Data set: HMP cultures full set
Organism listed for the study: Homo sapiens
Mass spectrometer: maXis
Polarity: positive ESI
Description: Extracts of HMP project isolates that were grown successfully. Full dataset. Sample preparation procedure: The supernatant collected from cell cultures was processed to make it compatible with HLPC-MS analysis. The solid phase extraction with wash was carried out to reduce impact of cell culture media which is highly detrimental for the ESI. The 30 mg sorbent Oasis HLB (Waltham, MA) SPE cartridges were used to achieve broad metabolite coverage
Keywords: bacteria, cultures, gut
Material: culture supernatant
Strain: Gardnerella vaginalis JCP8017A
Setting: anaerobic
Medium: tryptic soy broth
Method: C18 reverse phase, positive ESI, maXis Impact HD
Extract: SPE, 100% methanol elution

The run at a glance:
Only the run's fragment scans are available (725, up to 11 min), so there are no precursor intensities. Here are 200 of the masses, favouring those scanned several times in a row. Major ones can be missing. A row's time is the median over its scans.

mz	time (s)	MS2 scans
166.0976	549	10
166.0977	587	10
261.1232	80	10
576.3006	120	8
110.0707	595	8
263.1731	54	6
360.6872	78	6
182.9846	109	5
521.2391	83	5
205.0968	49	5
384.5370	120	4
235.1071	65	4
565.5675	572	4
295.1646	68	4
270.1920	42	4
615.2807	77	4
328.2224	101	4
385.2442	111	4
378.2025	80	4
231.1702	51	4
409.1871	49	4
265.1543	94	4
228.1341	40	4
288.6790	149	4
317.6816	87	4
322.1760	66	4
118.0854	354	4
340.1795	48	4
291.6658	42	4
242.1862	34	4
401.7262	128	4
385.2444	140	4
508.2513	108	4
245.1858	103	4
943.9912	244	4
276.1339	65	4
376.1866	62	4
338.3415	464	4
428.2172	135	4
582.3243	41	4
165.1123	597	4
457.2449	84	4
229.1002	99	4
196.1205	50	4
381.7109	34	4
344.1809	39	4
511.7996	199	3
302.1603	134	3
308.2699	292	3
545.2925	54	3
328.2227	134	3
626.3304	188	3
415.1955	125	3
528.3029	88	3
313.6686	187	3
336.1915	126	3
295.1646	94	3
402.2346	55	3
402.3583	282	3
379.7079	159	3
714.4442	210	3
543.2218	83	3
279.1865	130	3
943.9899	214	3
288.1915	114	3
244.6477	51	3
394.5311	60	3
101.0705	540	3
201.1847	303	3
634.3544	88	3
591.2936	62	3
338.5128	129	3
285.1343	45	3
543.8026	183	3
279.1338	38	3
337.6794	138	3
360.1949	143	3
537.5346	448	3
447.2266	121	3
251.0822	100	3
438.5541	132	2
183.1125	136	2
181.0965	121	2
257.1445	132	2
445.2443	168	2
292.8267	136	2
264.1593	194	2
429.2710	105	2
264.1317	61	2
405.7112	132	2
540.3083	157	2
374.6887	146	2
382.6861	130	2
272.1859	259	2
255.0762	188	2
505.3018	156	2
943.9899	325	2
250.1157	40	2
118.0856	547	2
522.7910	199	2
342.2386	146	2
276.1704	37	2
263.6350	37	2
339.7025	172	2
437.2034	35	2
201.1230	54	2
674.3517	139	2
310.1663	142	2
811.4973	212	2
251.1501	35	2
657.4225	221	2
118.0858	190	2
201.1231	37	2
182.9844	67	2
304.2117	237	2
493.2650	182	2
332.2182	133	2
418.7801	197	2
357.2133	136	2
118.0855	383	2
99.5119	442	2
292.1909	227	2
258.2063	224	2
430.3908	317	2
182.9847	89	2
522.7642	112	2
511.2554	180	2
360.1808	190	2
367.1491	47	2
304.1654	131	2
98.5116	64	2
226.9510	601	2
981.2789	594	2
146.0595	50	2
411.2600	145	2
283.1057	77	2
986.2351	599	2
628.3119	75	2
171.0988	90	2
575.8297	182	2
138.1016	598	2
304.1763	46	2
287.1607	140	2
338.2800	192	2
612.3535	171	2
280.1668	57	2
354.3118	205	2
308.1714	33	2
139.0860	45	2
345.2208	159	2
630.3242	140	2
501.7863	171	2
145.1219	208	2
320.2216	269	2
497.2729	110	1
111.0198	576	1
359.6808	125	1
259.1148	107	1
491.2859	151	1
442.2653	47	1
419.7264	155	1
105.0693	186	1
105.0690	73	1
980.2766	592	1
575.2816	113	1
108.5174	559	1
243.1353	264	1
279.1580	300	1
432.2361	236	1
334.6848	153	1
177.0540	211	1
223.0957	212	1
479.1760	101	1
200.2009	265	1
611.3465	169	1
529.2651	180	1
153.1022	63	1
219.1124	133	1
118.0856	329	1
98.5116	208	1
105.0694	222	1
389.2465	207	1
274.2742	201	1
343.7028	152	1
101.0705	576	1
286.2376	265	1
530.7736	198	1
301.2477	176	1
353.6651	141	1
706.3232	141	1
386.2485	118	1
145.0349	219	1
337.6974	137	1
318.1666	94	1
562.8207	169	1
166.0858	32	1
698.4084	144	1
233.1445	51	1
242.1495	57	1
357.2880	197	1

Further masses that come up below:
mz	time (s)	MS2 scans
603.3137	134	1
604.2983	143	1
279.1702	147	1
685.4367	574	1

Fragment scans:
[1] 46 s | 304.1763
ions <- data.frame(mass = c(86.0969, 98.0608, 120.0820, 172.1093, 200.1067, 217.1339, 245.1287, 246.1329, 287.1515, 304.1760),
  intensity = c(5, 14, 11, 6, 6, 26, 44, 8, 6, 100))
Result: Likely N=C(N)NCCCC1NC(=O)C(Cc2ccccc2)NC1=O or a close isomer (C15H21N5O2, [M+H]+). Class: Carboxylic acids and derivatives.
Peak formulas, by exact mass: 86.0969: C5H12N+ | 98.0608: C5H8NO+ | 200.1067: C13H14NO+ | 217.1339: C13H17N2O+ (C2H5N3O lost) | 245.1287: C14H17N2O2+ (CH5N3 lost) | 304.1760: C15H22N5O2+ precursor

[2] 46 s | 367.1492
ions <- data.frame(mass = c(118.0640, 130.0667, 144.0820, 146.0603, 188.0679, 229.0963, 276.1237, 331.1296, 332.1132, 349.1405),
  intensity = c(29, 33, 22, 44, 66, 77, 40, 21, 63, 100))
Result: Likely 1-beta-D-Glucopyranosyl-L-tryptophan, NC(Cc1cn(C2OC(CO)C(O)C(O)C2O)c2ccccc12)C(=O)O or a close isomer (C17H22N2O7, [M+H]+).
Peak formulas, by exact mass: 118.0640: C8H8N+ | 146.0603: C9H8NO+ | 229.0963: C13H13N2O2+ | 276.1237: C15H18NO4+ (C2H5NO3 lost) | 331.1296: C17H19N2O5+ (2 H2O lost) | 332.1132: C17H18NO6+ (H2O + NH3 lost) | 349.1405: C17H21N2O6+ (H2O lost)
Ranked candidates for C17H22N2O7 [M+H]+: 1-beta-D-Glucopyranosyl-L-tryptophan, NC(Cc1cn(C2OC(CO)C(O)C(O)C2O)c2ccccc12)C(=O)O (0.10) | Tryptophan 2-C-mannoside, NC(Cc1c(C2OC(CO)C(O)C(O)C2O)[nH]c2ccccc12)C(=O)O (0.10) | other (0.80)

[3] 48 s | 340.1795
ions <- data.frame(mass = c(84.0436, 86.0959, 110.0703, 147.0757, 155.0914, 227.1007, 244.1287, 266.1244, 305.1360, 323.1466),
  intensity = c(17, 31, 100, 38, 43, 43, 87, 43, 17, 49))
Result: [M+H]+ of C18H21N5O2; a weak lead is Alogliptin, Cn1c(=O)cc(N2CCCC(N)C2)n(Cc2ccccc2C#N)c1=O or something close to it. This scan alone may not settle the call.
Peak formulas, by exact mass: 84.0436: C4H6NO+ | 86.0959: C5H12N+ | 110.0703: C5H8N3+ | 155.0914: C6H11N4O+ | 305.1360: C18H17N4O+ (H2O + NH3 lost) | 323.1466: C18H19N4O2+ (NH3 lost)
Ranked candidates for C18H21N5O2 [M+H]+: Alogliptin, Cn1c(=O)cc(N2CCCC(N)C2)n(Cc2ccccc2C#N)c1=O (0.38) | other (0.62)

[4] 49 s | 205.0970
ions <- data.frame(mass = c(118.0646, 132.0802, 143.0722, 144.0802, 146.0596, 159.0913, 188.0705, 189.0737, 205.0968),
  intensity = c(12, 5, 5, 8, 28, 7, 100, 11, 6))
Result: Level 2: Tryptophan | C11H12N2O2 | [M+H]+ | NC(Cc1c[nH]c2ccccc12)C(=O)O The spectrum does not separate it from O=C(O)CNCc1c[nH]c2ccccc12.
Peak formulas, by exact mass: 118.0646: C8H8N+ (C3H5NO2 lost) | 132.0802: C9H10N+ (C2H3NO2 lost) | 144.0802: C10H10N+ (CH3NO2 lost) | 146.0596: C9H8NO+ (C2H5NO lost) | 159.0913: C10H11N2+ (CH2O2 lost) | 188.0705: C11H10NO2+ (NH3 lost) | 205.0968: C11H13N2O2+ precursor

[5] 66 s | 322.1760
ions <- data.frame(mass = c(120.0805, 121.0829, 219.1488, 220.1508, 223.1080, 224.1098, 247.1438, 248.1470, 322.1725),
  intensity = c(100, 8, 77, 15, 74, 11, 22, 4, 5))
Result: Likely Val-Phe-Gly, CC(C)C(N)C(=O)NC(Cc1ccccc1)C(=O)NCC(=O)O or a close isomer (C16H23N3O4, [M+H]+). Class: Polypeptides.
Peak formulas, by exact mass: 120.0805: C8H10N+ | 219.1488: C13H19N2O+ | 223.1080: C11H15N2O3+ (C5H9NO lost) | 247.1438: C14H19N2O2+ (C2H5NO2 lost) | 322.1725: C16H24N3O4+ precursor

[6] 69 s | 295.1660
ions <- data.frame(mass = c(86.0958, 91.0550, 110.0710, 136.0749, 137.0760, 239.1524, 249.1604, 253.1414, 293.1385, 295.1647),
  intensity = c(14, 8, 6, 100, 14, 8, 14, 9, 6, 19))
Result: [M+H]+ of C15H22N2O4; a weak lead is H-Tyr-Leu-OH, CC(C)CC(NC(=O)C(N)Cc1ccc(O)cc1)C(=O)O or something close to it. Class: Carboxylic acids and derivatives.
Peak formulas, by exact mass: 86.0958: C5H12N+ | 91.0550: C7H7+ | 136.0749: C8H10NO+ | 249.1604: C14H21N2O2+ (CH2O2 lost) | 253.1414: C14H21O4+ (CH2N2 lost) | 295.1647: C15H23N2O4+ precursor

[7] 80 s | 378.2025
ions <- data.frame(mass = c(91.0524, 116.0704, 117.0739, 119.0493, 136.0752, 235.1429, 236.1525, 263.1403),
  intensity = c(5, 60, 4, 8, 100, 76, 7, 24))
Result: Likely Tyr-Val-Pro, CC(C)C(NC(=O)C(N)Cc1ccc(O)cc1)C(=O)N1CCCC1C(=O)O or a close isomer (C19H27N3O5, [M+H]+).
Peak formulas, by exact mass: 116.0704: C5H10NO2+ | 119.0493: C8H7O+ | 136.0752: C8H10NO+ | 235.1429: C13H19N2O2+ | 263.1403: C17H17N3+•

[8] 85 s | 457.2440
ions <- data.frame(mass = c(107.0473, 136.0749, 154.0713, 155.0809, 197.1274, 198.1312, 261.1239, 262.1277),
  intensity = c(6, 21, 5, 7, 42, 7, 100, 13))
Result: [M+H]+ of C24H32N4O5; a weak lead is Mabetailiamide, CC(C)C1NC(=O)C2CCCN2C(=O)C(Cc2ccc(O)cc2)NC(=O)C2CCCN2C1=O or something close to it. Class: Carboxylic acids and derivatives.
Peak formulas, by exact mass: 136.0749: C8H10NO+ | 154.0713: C4H12NO5+ | 155.0809: C7H11N2O2+ | 197.1274: C10H17N2O2+ | 261.1239: C14H17N2O3+

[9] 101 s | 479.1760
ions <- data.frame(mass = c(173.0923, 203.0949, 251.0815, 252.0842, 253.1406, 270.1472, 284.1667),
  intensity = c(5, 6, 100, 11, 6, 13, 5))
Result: [2M+Na]+ of C10H16N2O2S; a weak lead is cyclo(methionylpropyl), CSCCC1NC(=O)C2CCCN2C1=O or something close to it. This ion alone may not settle the call.
Peak formulas, by exact mass: 203.0949: C7H15N4OS+ | 284.1667: C15H26NO2S+

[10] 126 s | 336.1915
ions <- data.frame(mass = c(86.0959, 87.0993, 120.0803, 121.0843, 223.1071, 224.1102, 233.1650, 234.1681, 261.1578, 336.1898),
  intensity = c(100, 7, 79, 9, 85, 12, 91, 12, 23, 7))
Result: [M+H]+ of C17H25N3O4; a weak lead is Leu-Phe-Gly, CC(C)CC(N)C(=O)NC(Cc1ccccc1)C(=O)NCC(=O)O or something close to it. Class: Polypeptides.
Peak formulas, by exact mass: 86.0959: C5H12N+ | 120.0803: C8H10N+ | 223.1071: C11H15N2O3+ | 233.1650: C14H21N2O+ | 261.1578: C15H21N2O2+ (C2H5NO2 lost) | 336.1898: C17H26N3O4+ precursor
Ranked candidates for C17H25N3O4 [M+H]+: Leu-Phe-Gly, CC(C)CC(N)C(=O)NC(Cc1ccccc1)C(=O)NCC(=O)O (0.38) | Ile-Phe-Gly, CCC(C)C(N)C(=O)NC(Cc1ccccc1)C(=O)NCC(=O)O (0.07) | other (0.55)

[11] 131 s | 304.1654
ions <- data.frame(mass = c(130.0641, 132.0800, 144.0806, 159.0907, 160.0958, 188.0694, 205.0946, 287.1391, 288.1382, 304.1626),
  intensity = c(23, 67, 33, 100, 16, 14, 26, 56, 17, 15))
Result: [M+H]+ of C16H21N3O3; a weak lead is tryptophylvaline, CC(C)C(NC(=O)C(N)Cc1c[nH]c2ccccc12)C(=O)O or something close to it. Class: Carboxylic acids and derivatives.
Peak formulas, by exact mass: 130.0641: C9H8N+ | 132.0800: C9H10N+ | 144.0806: C10H10N+ | 159.0907: C10H11N2+ | 188.0694: C11H10NO2+ | 287.1391: C16H19N2O3+ (NH3 lost) | 304.1626: C16H22N3O3+ precursor

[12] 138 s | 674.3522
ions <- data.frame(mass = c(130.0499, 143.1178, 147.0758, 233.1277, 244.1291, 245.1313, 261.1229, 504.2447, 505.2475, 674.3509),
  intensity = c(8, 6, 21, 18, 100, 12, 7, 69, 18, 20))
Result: [M+H]+ of C32H47N7O9; a weak lead is CC(N)C(=O)NC(C(=O)N1CCCC1C(=O)NC(Cc1ccc(O)cc1)C(=O)N1CCCC1C(=O)NC(CCC(N)=O)C(=O)O)C(C)C or something close to it.
Peak formulas, by exact mass: 130.0499: C5H8NO3+ | 143.1178: C7H15N2O+ | 147.0758: C5H11N2O3+ | 233.1277: C13H17N2O2+ | 261.1229: C14H17N2O3+ | 674.3509: C32H48N7O9+ precursor

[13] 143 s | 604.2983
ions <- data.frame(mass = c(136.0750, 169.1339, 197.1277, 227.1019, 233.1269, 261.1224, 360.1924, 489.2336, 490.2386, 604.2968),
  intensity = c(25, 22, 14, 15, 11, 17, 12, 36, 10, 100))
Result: Likely beta-casochemotide-1, CC(C)C(NC(=O)C1CCCN1C(=O)C(N)Cc1ccc(O)cc1)C(=O)NC(CCC(=O)O)C(=O)N1CCCC1C(=O)O or a close isomer (C29H41N5O9, [M+H]+). Class: Polypeptides.
Peak formulas, by exact mass: 136.0750: C8H10NO+ | 169.1339: C9H17N2O+ | 197.1277: C10H17N2O2+ | 227.1019: C10H15N2O4+ | 233.1269: C13H17N2O2+ | 261.1224: C14H17N2O3+ | 489.2336: C24H33N4O7+ | 604.2968: C29H42N5O9+ precursor

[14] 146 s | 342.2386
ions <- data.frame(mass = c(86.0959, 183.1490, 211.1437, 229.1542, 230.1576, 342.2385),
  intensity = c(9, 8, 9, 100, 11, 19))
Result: Neutral formula C17H31N3O4 ([M+H]+); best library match diprotin A, SMILES CCC(C)C(N)C(=O)N1CCCC1C(=O)NC(C(=O)O)C(C)CC. A positional isomer or stereoisomer could give the same spectrum.
Peak formulas, by exact mass: 86.0959: C5H12N+ | 183.1490: C10H19N2O+ | 211.1437: C11H19N2O2+ | 229.1542: C11H21N2O3+ | 342.2385: C17H32N3O4+ precursor

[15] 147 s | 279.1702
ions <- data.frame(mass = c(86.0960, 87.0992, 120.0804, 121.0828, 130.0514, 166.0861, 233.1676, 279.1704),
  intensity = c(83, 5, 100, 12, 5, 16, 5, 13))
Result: Formula C15H22N2O3, ion [M+H]+. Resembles H-Leu-Phe-OH (CC(C)CC(N)C(=O)NC(Cc1ccccc1)C(=O)O) but not peak for peak; possibly an isomer. The isomer H-Phe-Leu-OH (CC(C)CC(NC(=O)C(N)Cc1ccccc1)C(=O)O) fits about as well.
Peak formulas, by exact mass: 86.0960: C5H12N+ | 120.0804: C8H10N+ | 166.0861: C9H12NO2+ | 279.1704: C15H23N2O3+ precursor

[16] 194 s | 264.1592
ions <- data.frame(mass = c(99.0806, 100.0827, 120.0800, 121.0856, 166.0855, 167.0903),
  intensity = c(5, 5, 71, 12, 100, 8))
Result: C15H21NO3, seen as [M+H]+. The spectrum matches Phe-C6:0, CCCCCC(=O)NC(Cc1ccccc1)C(=O)O (MSI level 2).
Peak formulas, by exact mass: 99.0806: C6H11O+ (piece *C(=O)CCCCC) | 120.0800: C8H10N+ phenylalanine immonium | 166.0855: C9H12NO2+ (piece *NC(Cc1ccccc1)C(=O)O)

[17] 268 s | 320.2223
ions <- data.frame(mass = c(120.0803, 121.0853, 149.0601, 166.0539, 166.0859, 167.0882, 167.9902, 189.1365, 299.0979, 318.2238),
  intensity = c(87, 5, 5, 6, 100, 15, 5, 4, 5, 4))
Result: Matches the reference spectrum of Phe-C10:0. Formula C19H29NO3, ion [M+H]+, structure CCCCCCCCCC(=O)NC(Cc1ccccc1)C(=O)O. Stereochemistry is not determined.
Peak formulas, by exact mass: 120.0803: C8H10N+ phenylalanine immonium | 149.0601: C9H9O2+ (piece *C(Cc1ccccc1)C(=O)O) | 166.0859: C9H12NO2+ (piece *NC(Cc1ccccc1)C(=O)O)

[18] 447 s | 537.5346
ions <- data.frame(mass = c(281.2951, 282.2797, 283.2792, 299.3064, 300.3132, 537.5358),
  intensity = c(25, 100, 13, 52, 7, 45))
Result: [M+H]+ of C34H68N2O2; a weak lead is N-[2-(hexadecanoylamino)ethyl]hexadecanamide, CCCCCCCCCCCCCCCC(=O)NCCNC(=O)CCCCCCCCCCCCCCC or something close to it. Class: Fatty Acyls.
Peak formulas, by exact mass: 281.2951: C18H37N2+ | 282.2797: C18H36NO+ | 299.3064: C18H39N2O+ | 537.5358: C34H69N2O2+ precursor

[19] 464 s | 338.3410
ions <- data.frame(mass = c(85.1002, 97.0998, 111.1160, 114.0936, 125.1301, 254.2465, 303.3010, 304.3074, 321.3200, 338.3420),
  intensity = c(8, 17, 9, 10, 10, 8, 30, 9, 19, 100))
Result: Lipid FA 22:1 amide (C22H43NO, [M+H]+); chains and positions are not fixed.

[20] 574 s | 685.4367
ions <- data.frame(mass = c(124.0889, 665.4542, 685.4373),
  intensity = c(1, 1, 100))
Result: [M+Na]+ of C42H63O4P; best candidate, uncertain: Tris(2,4-di-tert-butylphenyl)phosphate, CC(C)(C)c1ccc(OP(=O)(Oc2ccc(C(C)(C)C)cc2C(C)(C)C)Oc2ccc(C(C)(C)C)cc2C(C)(C)C)c(C(C)(C)C)c1. This scan alone may not settle the call.
Ranked candidates for C42H63O4P [M+Na]+: Tris(2,4-di-tert-butylphenyl)phosphate, CC(C)(C)c1ccc(OP(=O)(Oc2ccc(C(C)(C)C)cc2C(C)(C)C)Oc2ccc(C(C)(C)C)cc2C(C)(C)C)c(C(C)(C)C)c1 (0.55) | other (0.45)

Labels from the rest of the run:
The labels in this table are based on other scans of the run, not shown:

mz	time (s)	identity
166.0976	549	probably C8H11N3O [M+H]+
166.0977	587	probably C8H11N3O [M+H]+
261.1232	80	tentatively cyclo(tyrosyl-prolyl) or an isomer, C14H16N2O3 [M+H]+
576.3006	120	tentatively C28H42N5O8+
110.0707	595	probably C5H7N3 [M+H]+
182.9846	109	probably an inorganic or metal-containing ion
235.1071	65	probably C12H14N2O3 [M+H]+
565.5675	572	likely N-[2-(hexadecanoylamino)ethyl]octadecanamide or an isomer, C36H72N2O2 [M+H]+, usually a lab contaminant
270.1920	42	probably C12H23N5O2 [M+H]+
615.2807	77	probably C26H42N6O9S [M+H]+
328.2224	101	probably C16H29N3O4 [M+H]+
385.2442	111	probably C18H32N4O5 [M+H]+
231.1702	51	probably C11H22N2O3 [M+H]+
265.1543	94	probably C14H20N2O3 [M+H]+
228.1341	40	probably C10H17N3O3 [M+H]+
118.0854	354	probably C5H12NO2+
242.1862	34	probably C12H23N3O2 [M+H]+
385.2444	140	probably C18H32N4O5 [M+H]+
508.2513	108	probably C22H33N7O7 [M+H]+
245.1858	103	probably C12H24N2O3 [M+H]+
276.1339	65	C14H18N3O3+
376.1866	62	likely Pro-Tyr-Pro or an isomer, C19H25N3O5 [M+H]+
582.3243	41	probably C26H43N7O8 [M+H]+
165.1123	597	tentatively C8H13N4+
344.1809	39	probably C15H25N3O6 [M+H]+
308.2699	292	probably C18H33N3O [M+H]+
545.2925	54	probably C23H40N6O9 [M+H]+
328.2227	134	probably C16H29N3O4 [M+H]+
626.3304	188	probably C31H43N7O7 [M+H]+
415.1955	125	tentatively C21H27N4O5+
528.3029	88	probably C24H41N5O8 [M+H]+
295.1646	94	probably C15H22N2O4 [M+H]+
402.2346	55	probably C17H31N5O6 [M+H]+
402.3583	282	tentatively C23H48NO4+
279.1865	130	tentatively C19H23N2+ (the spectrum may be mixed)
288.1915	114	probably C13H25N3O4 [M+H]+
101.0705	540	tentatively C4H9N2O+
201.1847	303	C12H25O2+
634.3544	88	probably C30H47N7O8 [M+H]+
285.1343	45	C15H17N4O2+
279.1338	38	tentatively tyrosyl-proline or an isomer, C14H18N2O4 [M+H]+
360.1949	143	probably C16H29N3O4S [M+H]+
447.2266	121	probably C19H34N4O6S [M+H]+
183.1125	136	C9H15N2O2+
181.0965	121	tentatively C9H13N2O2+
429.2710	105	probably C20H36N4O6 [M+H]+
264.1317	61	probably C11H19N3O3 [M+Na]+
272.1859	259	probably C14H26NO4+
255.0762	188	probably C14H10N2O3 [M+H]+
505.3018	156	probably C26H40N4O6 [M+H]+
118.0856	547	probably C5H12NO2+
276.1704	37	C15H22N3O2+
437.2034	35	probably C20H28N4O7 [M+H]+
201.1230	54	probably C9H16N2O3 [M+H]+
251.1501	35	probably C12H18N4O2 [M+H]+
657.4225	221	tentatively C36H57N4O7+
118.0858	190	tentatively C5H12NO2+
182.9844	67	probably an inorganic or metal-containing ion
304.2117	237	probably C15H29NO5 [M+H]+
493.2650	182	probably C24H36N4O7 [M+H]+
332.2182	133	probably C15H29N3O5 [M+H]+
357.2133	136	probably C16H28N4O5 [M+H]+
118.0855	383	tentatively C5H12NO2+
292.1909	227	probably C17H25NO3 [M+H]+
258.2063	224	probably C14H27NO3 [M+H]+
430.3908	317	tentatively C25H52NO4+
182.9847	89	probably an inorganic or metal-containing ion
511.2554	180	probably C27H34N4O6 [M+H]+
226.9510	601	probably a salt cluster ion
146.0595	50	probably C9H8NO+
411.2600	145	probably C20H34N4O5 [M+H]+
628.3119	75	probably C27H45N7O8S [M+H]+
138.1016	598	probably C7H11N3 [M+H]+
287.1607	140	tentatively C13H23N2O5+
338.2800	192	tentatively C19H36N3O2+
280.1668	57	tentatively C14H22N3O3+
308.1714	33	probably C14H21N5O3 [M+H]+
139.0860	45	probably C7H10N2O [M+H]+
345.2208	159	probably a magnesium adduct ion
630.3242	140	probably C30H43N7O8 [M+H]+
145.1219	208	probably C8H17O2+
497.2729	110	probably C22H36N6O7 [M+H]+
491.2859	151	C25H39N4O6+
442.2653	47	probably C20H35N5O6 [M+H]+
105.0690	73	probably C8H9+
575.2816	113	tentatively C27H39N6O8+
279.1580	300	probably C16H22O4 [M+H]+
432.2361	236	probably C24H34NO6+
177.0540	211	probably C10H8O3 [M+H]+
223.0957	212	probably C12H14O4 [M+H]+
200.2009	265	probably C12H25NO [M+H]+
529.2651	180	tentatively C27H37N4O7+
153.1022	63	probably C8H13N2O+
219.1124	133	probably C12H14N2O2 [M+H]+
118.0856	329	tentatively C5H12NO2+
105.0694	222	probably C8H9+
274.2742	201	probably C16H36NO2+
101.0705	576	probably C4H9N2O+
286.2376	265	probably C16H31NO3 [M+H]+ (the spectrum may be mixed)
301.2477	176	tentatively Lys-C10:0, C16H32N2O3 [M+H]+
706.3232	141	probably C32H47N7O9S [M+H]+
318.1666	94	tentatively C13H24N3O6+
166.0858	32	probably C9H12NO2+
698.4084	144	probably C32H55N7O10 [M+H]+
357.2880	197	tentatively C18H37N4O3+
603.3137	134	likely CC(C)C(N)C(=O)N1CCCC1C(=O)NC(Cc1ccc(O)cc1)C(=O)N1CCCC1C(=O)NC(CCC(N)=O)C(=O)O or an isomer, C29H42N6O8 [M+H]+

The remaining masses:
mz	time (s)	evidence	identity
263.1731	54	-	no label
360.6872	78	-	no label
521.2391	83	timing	probably [2M+H]+ of the molecule that gives 261.1232 (tentatively cyclo(tyrosyl-prolyl) or an isomer)
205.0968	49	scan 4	putatively Tryptophan or an isomer, C11H12N2O2 [M+H]+
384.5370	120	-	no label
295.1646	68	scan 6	tentatively H-Tyr-Leu-OH or an isomer, C15H22N2O4 [M+H]+
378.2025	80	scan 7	likely Tyr-Val-Pro or an isomer, C19H27N3O5 [M+H]+
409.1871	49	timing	probably [2M+H]+ of the molecule that gives 205.0968 (putatively Tryptophan or an isomer)
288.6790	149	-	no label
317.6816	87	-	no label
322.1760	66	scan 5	likely Val-Phe-Gly or an isomer, C16H23N3O4 [M+H]+
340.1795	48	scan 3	tentatively Alogliptin or an isomer, C18H21N5O2 [M+H]+
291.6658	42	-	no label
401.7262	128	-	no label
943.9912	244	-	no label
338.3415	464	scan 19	likely FA 22:1 amide, C22H43NO [M+H]+, usually a lab contaminant
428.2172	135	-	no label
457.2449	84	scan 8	tentatively Mabetailiamide or an isomer, C24H32N4O5 [M+H]+
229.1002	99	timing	probably [M+H]+ of the molecule that gives 479.1760 (tentatively cyclo(methionylpropyl) or an isomer)
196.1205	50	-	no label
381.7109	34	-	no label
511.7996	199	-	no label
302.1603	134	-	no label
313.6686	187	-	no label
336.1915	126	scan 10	tentatively Leu-Phe-Gly or an isomer, C17H25N3O4 [M+H]+
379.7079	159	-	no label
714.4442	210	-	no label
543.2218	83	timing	probably [2M+Na]+ of the molecule that gives 261.1232 (tentatively cyclo(tyrosyl-prolyl) or an isomer)
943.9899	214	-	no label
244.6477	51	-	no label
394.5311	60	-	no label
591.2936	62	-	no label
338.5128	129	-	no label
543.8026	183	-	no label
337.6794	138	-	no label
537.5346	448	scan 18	tentatively N-[2-(hexadecanoylamino)ethyl]hexadecanamide or an isomer, C34H68N2O2 [M+H]+, usually a lab contaminant
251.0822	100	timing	probably [M+Na]+ of the molecule that gives 479.1760 (tentatively cyclo(methionylpropyl) or an isomer)
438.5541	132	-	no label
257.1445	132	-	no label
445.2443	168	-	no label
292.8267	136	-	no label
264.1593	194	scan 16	putatively Phe-C6:0, C15H21NO3 [M+H]+
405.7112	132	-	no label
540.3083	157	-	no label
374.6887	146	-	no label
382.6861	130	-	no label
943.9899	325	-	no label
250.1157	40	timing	probably [M+Na]+ of the molecule that gives 228.1341 (C10H17N3O3)
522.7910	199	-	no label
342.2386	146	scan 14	putatively diprotin A or an isomer, C17H31N3O4 [M+H]+
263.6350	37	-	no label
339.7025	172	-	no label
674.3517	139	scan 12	tentatively CC(N)C(=O)NC(C(=O)N1CCCC1C(=O)NC(Cc1ccc(O)cc1)C(=O)N1CCCC1C(=O)NC(CCC(N)=O)C(=O)O)C(C)C or an isomer, C32H47N7O9 [M+H]+
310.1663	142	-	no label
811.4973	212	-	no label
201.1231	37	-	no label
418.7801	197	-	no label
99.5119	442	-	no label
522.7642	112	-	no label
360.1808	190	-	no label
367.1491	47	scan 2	likely 1-beta-D-Glucopyranosyl-L-tryptophan or an isomer, C17H22N2O7 [M+H]+
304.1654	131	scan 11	tentatively tryptophylvaline or an isomer, C16H21N3O3 [M+H]+
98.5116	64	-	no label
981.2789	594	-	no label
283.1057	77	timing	probably [M+Na]+ of the molecule that gives 261.1232 (tentatively cyclo(tyrosyl-prolyl) or an isomer)
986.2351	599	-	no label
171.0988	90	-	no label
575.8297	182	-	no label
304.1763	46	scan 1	likely N=C(N)NCCCC1NC(=O)C(Cc2ccccc2)NC1=O or an isomer, C15H21N5O2 [M+H]+
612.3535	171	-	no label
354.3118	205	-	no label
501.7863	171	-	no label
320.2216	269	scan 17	putatively Phe-C10:0, C19H29NO3 [M+H]+
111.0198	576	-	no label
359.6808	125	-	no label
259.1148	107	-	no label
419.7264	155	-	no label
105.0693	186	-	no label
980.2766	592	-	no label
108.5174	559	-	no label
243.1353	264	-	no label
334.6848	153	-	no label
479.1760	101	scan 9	tentatively cyclo(methionylpropyl) or an isomer, C10H16N2O2S [2M+Na]+
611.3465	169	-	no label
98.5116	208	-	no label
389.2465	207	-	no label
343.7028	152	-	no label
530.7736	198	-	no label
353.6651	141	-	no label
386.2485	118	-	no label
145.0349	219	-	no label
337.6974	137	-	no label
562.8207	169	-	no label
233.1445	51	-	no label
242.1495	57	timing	probably [M+H]+ of the molecule that gives 264.1317 (C11H19N3O3)
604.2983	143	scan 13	likely beta-casochemotide-1 or an isomer, C29H41N5O9 [M+H]+
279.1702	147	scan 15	tentatively H-Leu-Phe-OH or an isomer, C15H22N2O3 [M+H]+
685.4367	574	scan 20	tentatively Tris(2,4-di-tert-butylphenyl)phosphate, C42H63O4P [M+Na]+, usually a lab contaminant

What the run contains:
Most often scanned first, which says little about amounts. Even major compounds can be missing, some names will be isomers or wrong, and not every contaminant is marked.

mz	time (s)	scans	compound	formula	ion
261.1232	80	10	tentatively cyclo(tyrosyl-prolyl) or an isomer	C14H16N2O3	[M+H]+
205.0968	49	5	putatively Tryptophan or an isomer	C11H12N2O2	[M+H]+
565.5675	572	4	likely N-[2-(hexadecanoylamino)ethyl]octadecanamide or an isomer, usually a lab contaminant	C36H72N2O2	[M+H]+
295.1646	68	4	tentatively H-Tyr-Leu-OH or an isomer	C15H22N2O4	[M+H]+
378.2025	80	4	likely Tyr-Val-Pro or an isomer	C19H27N3O5	[M+H]+
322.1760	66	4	likely Val-Phe-Gly or an isomer	C16H23N3O4	[M+H]+
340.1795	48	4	tentatively Alogliptin or an isomer	C18H21N5O2	[M+H]+
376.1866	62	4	likely Pro-Tyr-Pro or an isomer	C19H25N3O5	[M+H]+
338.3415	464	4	likely FA 22:1 amide, usually a lab contaminant	C22H43NO	[M+H]+
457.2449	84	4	tentatively Mabetailiamide or an isomer	C24H32N4O5	[M+H]+
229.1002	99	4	tentatively cyclo(methionylpropyl) or an isomer	C10H16N2O2S	probably [M+H]+
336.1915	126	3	tentatively Leu-Phe-Gly or an isomer	C17H25N3O4	[M+H]+
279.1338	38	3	tentatively tyrosyl-proline or an isomer	C14H18N2O4	[M+H]+
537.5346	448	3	tentatively N-[2-(hexadecanoylamino)ethyl]hexadecanamide or an isomer, usually a lab contaminant	C34H68N2O2	[M+H]+
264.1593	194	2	putatively Phe-C6:0	C15H21NO3	[M+H]+
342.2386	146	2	putatively diprotin A or an isomer	C17H31N3O4	[M+H]+
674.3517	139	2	tentatively CC(N)C(=O)NC(C(=O)N1CCCC1C(=O)NC(Cc1ccc(O)cc1)C(=O)N1CCCC1C(=O)NC(CCC(N)=O)C(=O)O)C(C)C or an isomer	C32H47N7O9	[M+H]+
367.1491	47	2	likely 1-beta-D-Glucopyranosyl-L-tryptophan or an isomer	C17H22N2O7	[M+H]+
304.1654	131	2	tentatively tryptophylvaline or an isomer	C16H21N3O3	[M+H]+
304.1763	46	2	likely N=C(N)NCCCC1NC(=O)C(Cc2ccccc2)NC1=O or an isomer	C15H21N5O2	[M+H]+
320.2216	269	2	putatively Phe-C10:0	C19H29NO3	[M+H]+
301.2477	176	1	tentatively Lys-C10:0	C16H32N2O3	[M+H]+
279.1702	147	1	tentatively H-Leu-Phe-OH or an isomer	C15H22N2O3	[M+H]+
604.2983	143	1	likely beta-casochemotide-1 or an isomer	C29H41N5O9	[M+H]+
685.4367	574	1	tentatively Tris(2,4-di-tert-butylphenyl)phosphate, usually a lab contaminant	C42H63O4P	[M+Na]+
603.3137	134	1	likely CC(C)C(N)C(=O)N1CCCC1C(=O)NC(Cc1ccc(O)cc1)C(=O)N1CCCC1C(=O)NC(CCC(N)=O)C(=O)O or an isomer	C29H42N6O8	[M+H]+